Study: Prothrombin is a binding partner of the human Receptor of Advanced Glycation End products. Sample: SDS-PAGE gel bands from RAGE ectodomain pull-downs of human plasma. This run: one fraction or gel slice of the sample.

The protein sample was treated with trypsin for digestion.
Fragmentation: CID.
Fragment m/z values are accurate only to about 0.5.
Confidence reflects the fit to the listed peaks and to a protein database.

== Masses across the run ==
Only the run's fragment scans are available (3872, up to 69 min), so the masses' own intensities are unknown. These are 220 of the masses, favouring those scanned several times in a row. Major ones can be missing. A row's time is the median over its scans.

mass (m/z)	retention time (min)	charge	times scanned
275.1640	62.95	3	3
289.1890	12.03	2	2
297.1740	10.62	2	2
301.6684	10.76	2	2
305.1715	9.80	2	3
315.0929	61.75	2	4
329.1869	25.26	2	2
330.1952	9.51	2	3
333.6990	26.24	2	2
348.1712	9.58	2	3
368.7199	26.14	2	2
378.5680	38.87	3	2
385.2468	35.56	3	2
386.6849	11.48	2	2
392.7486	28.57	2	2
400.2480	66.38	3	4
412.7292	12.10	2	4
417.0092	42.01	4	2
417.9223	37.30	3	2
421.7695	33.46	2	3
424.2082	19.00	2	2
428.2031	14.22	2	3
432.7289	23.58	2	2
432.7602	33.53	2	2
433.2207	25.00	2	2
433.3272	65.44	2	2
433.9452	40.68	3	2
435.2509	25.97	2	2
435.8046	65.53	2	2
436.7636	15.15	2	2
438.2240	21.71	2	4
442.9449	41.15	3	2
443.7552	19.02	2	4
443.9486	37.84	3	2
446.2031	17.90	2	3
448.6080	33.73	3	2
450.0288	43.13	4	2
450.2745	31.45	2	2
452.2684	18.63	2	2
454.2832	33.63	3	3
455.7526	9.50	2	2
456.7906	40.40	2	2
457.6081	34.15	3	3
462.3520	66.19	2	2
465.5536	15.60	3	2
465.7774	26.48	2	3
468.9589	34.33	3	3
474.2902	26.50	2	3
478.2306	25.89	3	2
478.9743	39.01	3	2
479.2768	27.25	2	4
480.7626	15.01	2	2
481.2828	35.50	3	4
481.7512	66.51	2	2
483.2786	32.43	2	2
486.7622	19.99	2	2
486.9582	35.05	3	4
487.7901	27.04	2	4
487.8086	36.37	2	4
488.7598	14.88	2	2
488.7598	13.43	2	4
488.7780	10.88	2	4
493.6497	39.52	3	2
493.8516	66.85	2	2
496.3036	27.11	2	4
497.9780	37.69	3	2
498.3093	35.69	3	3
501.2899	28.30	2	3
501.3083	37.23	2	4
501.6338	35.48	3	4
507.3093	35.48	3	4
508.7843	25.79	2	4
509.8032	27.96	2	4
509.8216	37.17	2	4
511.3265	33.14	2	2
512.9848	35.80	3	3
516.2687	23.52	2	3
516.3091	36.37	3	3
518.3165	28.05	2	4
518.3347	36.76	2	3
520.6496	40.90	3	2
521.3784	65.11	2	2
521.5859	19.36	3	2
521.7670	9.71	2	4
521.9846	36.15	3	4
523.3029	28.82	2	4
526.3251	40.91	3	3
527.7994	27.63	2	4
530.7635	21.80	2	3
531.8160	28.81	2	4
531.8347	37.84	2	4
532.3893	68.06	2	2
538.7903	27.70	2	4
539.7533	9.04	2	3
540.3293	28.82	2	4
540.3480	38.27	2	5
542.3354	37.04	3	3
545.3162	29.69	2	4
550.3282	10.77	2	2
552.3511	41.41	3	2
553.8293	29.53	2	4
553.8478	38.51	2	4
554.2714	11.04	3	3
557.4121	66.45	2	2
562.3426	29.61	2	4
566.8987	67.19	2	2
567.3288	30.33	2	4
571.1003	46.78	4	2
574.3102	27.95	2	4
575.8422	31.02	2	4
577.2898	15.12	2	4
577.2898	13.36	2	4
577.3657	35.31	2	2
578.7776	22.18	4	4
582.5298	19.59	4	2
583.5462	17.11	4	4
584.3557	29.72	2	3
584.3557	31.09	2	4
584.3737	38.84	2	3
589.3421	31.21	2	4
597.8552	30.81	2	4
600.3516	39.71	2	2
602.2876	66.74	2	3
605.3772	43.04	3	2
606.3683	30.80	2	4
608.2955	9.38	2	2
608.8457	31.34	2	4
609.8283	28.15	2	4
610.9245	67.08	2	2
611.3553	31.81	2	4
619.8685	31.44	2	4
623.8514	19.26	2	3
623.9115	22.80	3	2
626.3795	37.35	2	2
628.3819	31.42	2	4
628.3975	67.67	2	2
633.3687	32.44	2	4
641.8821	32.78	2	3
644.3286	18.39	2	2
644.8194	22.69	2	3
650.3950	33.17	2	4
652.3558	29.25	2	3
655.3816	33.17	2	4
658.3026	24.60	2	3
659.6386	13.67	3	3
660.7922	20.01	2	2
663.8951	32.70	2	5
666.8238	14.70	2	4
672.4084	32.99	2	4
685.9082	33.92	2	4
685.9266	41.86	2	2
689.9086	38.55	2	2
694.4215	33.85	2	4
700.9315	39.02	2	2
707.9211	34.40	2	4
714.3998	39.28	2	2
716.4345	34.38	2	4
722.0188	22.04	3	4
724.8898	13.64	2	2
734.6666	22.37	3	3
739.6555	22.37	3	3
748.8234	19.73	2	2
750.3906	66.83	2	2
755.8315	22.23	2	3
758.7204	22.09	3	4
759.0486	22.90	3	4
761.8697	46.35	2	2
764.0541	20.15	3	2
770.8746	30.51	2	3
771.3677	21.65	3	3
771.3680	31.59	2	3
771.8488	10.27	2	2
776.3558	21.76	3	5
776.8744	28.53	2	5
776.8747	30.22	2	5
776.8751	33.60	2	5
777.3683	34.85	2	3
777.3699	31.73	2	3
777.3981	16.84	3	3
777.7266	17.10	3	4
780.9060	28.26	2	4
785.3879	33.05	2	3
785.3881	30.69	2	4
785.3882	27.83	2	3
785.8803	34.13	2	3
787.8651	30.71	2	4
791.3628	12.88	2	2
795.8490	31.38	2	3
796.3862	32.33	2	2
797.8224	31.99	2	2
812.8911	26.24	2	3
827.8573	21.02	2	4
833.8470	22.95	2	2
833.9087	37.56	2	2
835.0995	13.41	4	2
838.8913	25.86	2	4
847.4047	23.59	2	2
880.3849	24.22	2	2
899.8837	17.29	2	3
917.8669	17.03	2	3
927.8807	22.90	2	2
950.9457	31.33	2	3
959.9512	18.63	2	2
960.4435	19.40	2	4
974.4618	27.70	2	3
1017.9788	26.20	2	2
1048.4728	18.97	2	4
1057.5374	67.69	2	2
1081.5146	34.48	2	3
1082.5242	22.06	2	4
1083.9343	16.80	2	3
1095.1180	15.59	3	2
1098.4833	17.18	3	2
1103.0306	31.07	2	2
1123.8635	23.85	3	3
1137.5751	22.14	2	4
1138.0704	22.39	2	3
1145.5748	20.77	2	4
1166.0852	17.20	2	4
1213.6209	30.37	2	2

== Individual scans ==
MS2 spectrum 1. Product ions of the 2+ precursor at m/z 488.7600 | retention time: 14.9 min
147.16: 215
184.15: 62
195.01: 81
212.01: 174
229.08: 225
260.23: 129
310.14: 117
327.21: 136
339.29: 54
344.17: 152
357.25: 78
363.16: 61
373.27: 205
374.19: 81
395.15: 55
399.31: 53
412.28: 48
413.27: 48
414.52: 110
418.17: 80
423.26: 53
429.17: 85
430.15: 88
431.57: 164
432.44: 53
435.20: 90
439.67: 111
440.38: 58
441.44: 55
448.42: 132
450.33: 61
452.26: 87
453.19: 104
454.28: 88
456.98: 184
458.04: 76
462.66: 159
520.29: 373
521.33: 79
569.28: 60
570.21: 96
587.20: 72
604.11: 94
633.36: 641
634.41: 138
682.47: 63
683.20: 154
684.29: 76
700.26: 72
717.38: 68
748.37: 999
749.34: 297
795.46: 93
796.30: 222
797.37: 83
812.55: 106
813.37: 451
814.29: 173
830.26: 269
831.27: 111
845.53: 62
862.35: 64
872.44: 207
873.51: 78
Explained peaks:
- 147.16: y1
- 212.01: b2-17
- 229.08: b2
- 260.23: y2
- 344.17: b3
- 373.27: y3
- 429.17: a4
- 520.29: y4
- 521.33: y4 isotope
- 587.20: b5-17
- 604.11: b5
- 633.36: y5
- 634.41: y5 isotope
- 700.26: b6-17
- 717.38: b6
- 748.37: y6
- 749.34: y6 isotope
- 813.37: b7-17
- 814.29: b7-17 isotope
- 830.26: b7
- 831.27: b7 isotope
- 862.35: y7
Leading candidate: NNDIM(ox)LIK
Confidence in the match: 99%
Runners-up: none
Source protein: Serine protease 1 (PRSS1, P00760, Bos taurus) (or a close relative), a common contaminant

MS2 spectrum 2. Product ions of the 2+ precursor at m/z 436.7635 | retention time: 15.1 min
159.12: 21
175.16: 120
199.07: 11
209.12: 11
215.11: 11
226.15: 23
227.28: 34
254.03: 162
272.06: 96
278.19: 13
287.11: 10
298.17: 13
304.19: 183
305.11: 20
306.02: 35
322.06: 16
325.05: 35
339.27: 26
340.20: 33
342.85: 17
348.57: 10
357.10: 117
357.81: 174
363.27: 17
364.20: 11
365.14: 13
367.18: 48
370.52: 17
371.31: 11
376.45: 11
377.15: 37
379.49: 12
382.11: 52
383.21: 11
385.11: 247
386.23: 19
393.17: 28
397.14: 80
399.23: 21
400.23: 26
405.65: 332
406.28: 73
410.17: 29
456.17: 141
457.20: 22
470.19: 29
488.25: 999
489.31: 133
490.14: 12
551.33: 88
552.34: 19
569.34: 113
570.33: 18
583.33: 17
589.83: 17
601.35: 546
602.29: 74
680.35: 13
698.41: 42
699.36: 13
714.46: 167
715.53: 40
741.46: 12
Explained peaks:
- 159.12: b2
- 175.16: y1
- 254.03: b3-18
- 272.06: b3
- 304.19: y2
- 357.81: y6^2
- 367.18: b4-18
- 385.11: b4
- 386.23: b4 isotope
- 400.23: y3-17
- 456.17: b5
- 457.20: b5 isotope
- 470.19: y4-18
- 488.25: y4
- 489.31: y4 isotope
- 551.33: b6-18
- 552.34: b6-18 isotope
- 569.34: b6
- 570.33: b6 isotope
- 601.35: y5
- 602.29: y5 isotope
- 698.41: b7
- 699.36: b7 isotope
- 714.46: y6
- 715.53: y6 isotope
Leading candidate: GTLLALER
Confidence in the match: 99%
Runners-up: none
Source protein: Thrombospondin-1 (THBS1, P07996)

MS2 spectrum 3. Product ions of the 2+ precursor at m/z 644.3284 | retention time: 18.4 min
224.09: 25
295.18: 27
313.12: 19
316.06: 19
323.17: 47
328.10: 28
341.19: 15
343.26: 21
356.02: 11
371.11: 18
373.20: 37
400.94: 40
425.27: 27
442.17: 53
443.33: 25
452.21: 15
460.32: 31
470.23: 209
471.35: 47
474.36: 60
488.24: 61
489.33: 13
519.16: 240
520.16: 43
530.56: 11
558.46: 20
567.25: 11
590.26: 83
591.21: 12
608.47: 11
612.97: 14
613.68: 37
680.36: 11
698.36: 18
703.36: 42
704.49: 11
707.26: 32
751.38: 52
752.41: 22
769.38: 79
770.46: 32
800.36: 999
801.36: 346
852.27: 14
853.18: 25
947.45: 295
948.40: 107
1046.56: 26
Explained peaks:
- 224.09: b3-18
- 323.17: b4-18
- 341.19: b4
- 460.32: a5
- 470.23: b5-18
- 471.35: b5-18 isotope
- 474.36: y8^2
- 488.24: b5
- 489.33: b5 isotope
- 519.16: y4
- 520.16: y4 isotope
- 590.26: y5
- 591.21: y5 isotope
- 680.36: b7-18
- 698.36: b7
- 703.36: y6
- 704.49: y6 isotope
- 751.38: b8-18
- 769.38: b8
- 770.46: b8 isotope
- 800.36: y7
- 801.36: y7 isotope
- 947.45: y8
- 948.40: y8 isotope
- 1046.56: y9
Leading candidate: GPSVFPLAPC(cam)SR
Confidence in the match: 99%
Runners-up: none
Source protein: Immunoglobulin heavy constant gamma 4 (IGHG4, P01861) (or a close relative)

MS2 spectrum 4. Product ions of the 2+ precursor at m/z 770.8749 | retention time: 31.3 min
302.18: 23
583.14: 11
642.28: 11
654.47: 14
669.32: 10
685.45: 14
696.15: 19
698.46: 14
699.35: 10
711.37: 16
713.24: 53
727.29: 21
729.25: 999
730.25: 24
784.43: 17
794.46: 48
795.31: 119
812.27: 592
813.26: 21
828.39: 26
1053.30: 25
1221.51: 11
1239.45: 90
Explained peaks:
- 302.18: y2
- 713.24: b7
- 729.25: y6
- 730.25: y6 isotope
- 794.46: b8-18
- 795.31: b8-17
- 812.27: b8
- 813.26: b8 isotope
- 828.39: y7
- 1053.30: b11
- 1221.51: b12-18
- 1239.45: b12
Leading candidate: IVNGEEAVPGSWPW
Confidence in the match: 90%
Runners-up: none
Source protein: Chymotrypsinogen A (P00766, Bos taurus), a common contaminant

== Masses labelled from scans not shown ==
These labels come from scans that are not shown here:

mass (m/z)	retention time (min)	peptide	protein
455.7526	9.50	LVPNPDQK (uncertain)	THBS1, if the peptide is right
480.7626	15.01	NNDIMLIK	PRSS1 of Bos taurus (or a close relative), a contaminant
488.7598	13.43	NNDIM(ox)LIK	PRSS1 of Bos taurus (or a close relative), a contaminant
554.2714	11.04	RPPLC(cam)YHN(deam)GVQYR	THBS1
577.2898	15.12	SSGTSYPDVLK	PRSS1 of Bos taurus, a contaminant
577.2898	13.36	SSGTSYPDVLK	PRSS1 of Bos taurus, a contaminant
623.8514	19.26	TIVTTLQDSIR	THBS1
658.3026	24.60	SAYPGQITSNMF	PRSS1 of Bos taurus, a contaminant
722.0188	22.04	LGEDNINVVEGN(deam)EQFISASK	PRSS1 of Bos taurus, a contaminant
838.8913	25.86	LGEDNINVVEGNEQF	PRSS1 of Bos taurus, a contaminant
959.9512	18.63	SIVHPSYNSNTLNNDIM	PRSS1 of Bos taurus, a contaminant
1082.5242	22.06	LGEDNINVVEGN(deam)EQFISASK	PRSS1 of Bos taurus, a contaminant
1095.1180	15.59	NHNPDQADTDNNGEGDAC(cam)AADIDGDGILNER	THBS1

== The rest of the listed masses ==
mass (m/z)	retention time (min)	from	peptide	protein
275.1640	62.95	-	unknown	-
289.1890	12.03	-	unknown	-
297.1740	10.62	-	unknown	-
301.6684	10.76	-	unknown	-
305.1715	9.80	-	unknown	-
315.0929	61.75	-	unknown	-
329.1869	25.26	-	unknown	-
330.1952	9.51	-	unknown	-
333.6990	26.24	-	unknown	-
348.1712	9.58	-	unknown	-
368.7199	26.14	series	probably a PEG-type polymer or detergent, in a series with steps of C2H4O	-
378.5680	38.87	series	probably a PEG-type polymer or detergent, in a series with steps of C2H4O	-
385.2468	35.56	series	probably a PEG-type polymer or detergent, in a series with steps of C2H4O	-
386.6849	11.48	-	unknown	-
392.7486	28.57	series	probably a PEG-type polymer or detergent, in a series with steps of C2H4O	-
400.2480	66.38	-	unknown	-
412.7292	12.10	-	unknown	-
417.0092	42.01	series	probably a PEG-type polymer or detergent, in a series with steps of C2H4O	-
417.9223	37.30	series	probably a PEG-type polymer or detergent, in a series with steps of C2H4O	-
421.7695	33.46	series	probably a PEG-type polymer or detergent, in a series with steps of C2H4O	-
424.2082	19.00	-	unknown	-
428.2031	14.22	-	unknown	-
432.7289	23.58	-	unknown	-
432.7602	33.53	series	probably a PEG-type polymer or detergent, in a series with steps of C2H4O	-
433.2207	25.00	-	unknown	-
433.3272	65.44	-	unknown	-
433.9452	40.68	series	probably a PEG-type polymer or detergent, in a series with steps of C2H4O	-
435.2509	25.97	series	probably a PEG-type polymer or detergent, in a series with steps of C2H4O	-
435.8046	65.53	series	probably a PEG-type polymer or detergent, in a series with steps of C2H4O	-
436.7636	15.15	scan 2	GTLLALER	THBS1
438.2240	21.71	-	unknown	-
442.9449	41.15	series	probably a PEG-type polymer or detergent, in a series with steps of C2H4O	-
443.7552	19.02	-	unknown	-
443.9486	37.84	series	probably a PEG-type polymer or detergent, in a series with steps of C2H4O	-
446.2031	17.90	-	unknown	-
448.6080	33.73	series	probably a PEG-type polymer or detergent, in a series with steps of C2H4O	-
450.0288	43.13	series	probably a PEG-type polymer or detergent, in a series with steps of C2H4O	-
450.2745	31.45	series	probably a PEG-type polymer or detergent, in a series with steps of C2H4O	-
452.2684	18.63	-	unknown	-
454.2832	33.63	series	probably a PEG-type polymer or detergent, in a series with steps of C2H4O	-
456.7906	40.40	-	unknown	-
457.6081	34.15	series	probably a PEG-type polymer or detergent, in a series with steps of C2H4O	-
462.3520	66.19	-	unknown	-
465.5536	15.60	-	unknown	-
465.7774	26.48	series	probably a PEG-type polymer or detergent, in a series with steps of C2H4O	-
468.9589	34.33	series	probably a PEG-type polymer or detergent, in a series with steps of C2H4O	-
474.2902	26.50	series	probably a PEG-type polymer or detergent, in a series with steps of C2H4O	-
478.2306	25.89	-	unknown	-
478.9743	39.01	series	probably a PEG-type polymer or detergent, in a series with steps of C2H4O	-
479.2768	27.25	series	probably a PEG-type polymer or detergent, in a series with steps of C2H4O	-
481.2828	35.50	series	probably a PEG-type polymer or detergent, in a series with steps of C2H4O	-
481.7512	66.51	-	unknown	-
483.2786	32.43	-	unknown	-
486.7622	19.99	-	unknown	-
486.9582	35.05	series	probably a PEG-type polymer or detergent, in a series with steps of C2H4O	-
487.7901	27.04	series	probably a PEG-type polymer or detergent, in a series with steps of C2H4O	-
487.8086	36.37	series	probably a PEG-type polymer or detergent, in a series with steps of C2H4O	-
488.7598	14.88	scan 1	NNDIM(ox)LIK	PRSS1 of Bos taurus (or a close relative), a contaminant
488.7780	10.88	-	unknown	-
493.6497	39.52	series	probably a PEG-type polymer or detergent, in a series with steps of C2H4O	-
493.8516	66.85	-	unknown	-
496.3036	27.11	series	probably a PEG-type polymer or detergent, in a series with steps of C2H4O	-
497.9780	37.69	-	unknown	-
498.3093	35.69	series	probably a PEG-type polymer or detergent, in a series with steps of C2H4O	-
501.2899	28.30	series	probably a PEG-type polymer or detergent, in a series with steps of C2H4O	-
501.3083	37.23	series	probably a PEG-type polymer or detergent, in a series with steps of C2H4O	-
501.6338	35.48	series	probably a PEG-type polymer or detergent, in a series with steps of C2H4O	-
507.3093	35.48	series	probably a PEG-type polymer or detergent, in a series with steps of C2H4O	-
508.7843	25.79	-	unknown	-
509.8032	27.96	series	probably a PEG-type polymer or detergent, in a series with steps of C2H4O	-
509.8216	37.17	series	probably a PEG-type polymer or detergent, in a series with steps of C2H4O	-
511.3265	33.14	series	probably a PEG-type polymer or detergent, in a series with steps of C2H4O	-
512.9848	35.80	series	probably a PEG-type polymer or detergent, in a series with steps of C2H4O	-
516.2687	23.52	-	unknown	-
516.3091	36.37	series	probably a PEG-type polymer or detergent, in a series with steps of C2H4O	-
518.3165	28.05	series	probably a PEG-type polymer or detergent, in a series with steps of C2H4O	-
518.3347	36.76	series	probably a PEG-type polymer or detergent, in a series with steps of C2H4O	-
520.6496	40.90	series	probably a PEG-type polymer or detergent, in a series with steps of C2H4O	-
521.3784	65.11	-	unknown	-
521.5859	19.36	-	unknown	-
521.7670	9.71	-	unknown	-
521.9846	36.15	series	probably a PEG-type polymer or detergent, in a series with steps of C2H4O	-
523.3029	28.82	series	probably a PEG-type polymer or detergent, in a series with steps of C2H4O	-
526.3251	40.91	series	probably a PEG-type polymer or detergent, in a series with steps of C2H4O	-
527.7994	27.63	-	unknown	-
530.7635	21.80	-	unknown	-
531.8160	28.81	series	probably a PEG-type polymer or detergent, in a series with steps of C2H4O	-
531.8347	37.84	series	probably a PEG-type polymer or detergent, in a series with steps of C2H4O	-
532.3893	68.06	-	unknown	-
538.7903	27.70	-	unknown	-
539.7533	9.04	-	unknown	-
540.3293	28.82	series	probably a PEG-type polymer or detergent, in a series with steps of C2H4O	-
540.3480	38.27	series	probably a PEG-type polymer or detergent, in a series with steps of C2H4O	-
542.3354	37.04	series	probably a PEG-type polymer or detergent, in a series with steps of C2H4O	-
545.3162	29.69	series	probably a PEG-type polymer or detergent, in a series with steps of C2H4O	-
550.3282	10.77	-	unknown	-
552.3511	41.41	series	probably a PEG-type polymer or detergent, in a series with steps of C2H4O	-
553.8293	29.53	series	probably a PEG-type polymer or detergent, in a series with steps of C2H4O	-
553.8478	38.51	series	probably a PEG-type polymer or detergent, in a series with steps of C2H4O	-
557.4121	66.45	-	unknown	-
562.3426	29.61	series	probably a PEG-type polymer or detergent, in a series with steps of C2H4O	-
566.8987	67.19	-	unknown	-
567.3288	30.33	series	probably a PEG-type polymer or detergent, in a series with steps of C2H4O	-
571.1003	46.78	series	probably a PEG-type polymer or detergent, in a series with steps of C2H4O	-
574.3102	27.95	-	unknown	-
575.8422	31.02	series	probably a PEG-type polymer or detergent, in a series with steps of C2H4O	-
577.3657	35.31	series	probably a PEG-type polymer or detergent, in a series with steps of C2H4O	-
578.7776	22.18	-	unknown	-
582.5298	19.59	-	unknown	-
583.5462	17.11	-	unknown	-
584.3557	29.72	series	probably a PEG-type polymer or detergent, in a series with steps of C2H4O	-
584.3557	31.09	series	probably a PEG-type polymer or detergent, in a series with steps of C2H4O	-
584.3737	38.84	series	probably a PEG-type polymer or detergent, in a series with steps of C2H4O	-
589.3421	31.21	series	probably a PEG-type polymer or detergent, in a series with steps of C2H4O	-
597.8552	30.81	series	probably a PEG-type polymer or detergent, in a series with steps of C2H4O	-
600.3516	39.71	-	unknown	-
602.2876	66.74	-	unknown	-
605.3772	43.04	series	probably a PEG-type polymer or detergent, in a series with steps of C2H4O	-
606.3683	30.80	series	probably a PEG-type polymer or detergent, in a series with steps of C2H4O	-
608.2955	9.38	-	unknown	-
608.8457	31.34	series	probably a PEG-type polymer or detergent, in a series with steps of C2H4O	-
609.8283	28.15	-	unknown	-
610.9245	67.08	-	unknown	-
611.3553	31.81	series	probably a PEG-type polymer or detergent, in a series with steps of C2H4O	-
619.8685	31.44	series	probably a PEG-type polymer or detergent, in a series with steps of C2H4O	-
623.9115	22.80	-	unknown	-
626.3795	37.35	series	probably a PEG-type polymer or detergent, in a series with steps of C2H4O	-
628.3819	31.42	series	probably a PEG-type polymer or detergent, in a series with steps of C2H4O	-
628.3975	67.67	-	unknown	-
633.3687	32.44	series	probably a PEG-type polymer or detergent, in a series with steps of C2H4O	-
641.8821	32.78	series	probably a PEG-type polymer or detergent, in a series with steps of C2H4O	-
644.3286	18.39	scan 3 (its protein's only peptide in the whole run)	GPSVFPLAPC(cam)SR	IGHG4 (or a close relative) (rests on one peptide)
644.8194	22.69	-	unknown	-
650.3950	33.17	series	probably a PEG-type polymer or detergent, in a series with steps of C2H4O	-
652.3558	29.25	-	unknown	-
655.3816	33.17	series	probably a PEG-type polymer or detergent, in a series with steps of C2H4O	-
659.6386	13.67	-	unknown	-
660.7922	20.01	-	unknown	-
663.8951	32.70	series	probably a PEG-type polymer or detergent, in a series with steps of C2H4O	-
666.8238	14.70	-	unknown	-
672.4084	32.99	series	probably a PEG-type polymer or detergent, in a series with steps of C2H4O	-
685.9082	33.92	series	probably a PEG-type polymer or detergent, in a series with steps of C2H4O	-
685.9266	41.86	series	probably a PEG-type polymer or detergent, in a series with steps of C2H4O	-
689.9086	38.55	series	probably a PEG-type polymer or detergent, in a series with steps of C2H4O	-
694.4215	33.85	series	probably a PEG-type polymer or detergent, in a series with steps of C2H4O	-
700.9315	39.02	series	probably a PEG-type polymer or detergent, in a series with steps of C2H4O	-
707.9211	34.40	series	probably a PEG-type polymer or detergent, in a series with steps of C2H4O	-
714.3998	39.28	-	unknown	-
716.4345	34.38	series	probably a PEG-type polymer or detergent, in a series with steps of C2H4O	-
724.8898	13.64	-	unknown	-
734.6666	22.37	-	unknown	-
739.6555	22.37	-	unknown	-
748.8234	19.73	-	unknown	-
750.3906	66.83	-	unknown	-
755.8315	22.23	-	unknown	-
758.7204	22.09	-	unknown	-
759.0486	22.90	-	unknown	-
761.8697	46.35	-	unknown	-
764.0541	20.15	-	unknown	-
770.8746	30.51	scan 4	IVNGEEAVPGSWPW	Chymotrypsinogen A (P00766) of Bos taurus, a contaminant
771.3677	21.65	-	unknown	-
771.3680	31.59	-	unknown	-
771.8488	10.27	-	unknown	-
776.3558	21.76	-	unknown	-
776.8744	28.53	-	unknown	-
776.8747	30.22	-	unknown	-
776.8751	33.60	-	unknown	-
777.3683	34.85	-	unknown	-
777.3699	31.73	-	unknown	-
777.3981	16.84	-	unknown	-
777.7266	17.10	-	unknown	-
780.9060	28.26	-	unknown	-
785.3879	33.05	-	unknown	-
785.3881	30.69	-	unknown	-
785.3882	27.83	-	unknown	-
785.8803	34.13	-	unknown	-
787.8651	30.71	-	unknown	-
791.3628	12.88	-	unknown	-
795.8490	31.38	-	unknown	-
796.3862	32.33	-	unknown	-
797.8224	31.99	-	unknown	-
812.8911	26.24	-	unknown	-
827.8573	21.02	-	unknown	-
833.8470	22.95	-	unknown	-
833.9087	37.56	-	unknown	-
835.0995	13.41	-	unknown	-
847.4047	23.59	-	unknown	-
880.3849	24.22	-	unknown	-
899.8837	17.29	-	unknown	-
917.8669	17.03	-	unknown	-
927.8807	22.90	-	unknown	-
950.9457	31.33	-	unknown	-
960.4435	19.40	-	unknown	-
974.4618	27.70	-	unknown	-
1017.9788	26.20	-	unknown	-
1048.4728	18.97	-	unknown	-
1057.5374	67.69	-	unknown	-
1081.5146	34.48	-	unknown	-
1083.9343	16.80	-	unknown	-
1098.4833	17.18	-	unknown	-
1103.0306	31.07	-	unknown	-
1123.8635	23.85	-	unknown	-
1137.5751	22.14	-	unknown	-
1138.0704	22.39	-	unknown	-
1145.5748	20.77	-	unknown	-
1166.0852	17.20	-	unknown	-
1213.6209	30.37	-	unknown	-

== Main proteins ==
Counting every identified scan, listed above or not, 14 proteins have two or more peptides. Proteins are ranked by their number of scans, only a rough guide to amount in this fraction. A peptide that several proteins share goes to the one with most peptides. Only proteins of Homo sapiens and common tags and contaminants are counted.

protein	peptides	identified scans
Serine protease 1 (PRSS1, P00760, Bos taurus), a common contaminant	39	133
Thrombospondin-1 (THBS1, P07996)	47	108
Albumin (ALB, P02768)	25	53
Immunoglobulin heavy constant mu (IGHM, P01871)	11	21
Multimerin-1 (MMRN1, Q13201)	7	13
Chymotrypsinogen A (P00766, Bos taurus), a common contaminant	4	10
Alpha-2-macroglobulin (A2M, P01023)	6	9
Keratin, type II cytoskeletal 1 (KRT1, P04264), a common contaminant	5	9
Complement C4-A (C4A, P0C0L4) (or a close relative)	4	9
Albumin (ALB, P02769, Bos taurus), a common contaminant	4	8
Keratin, type I cytoskeletal 9 (KRT9, P35527), a common contaminant	3	5
C4b-binding protein alpha chain (C4BPA, P04003)	3	5
Immunoglobulin gamma-1 heavy chain (P0DOX5) (or a close relative)	2	3
Keratin, type I cytoskeletal 10 (KRT10, P13645), a common contaminant	2	2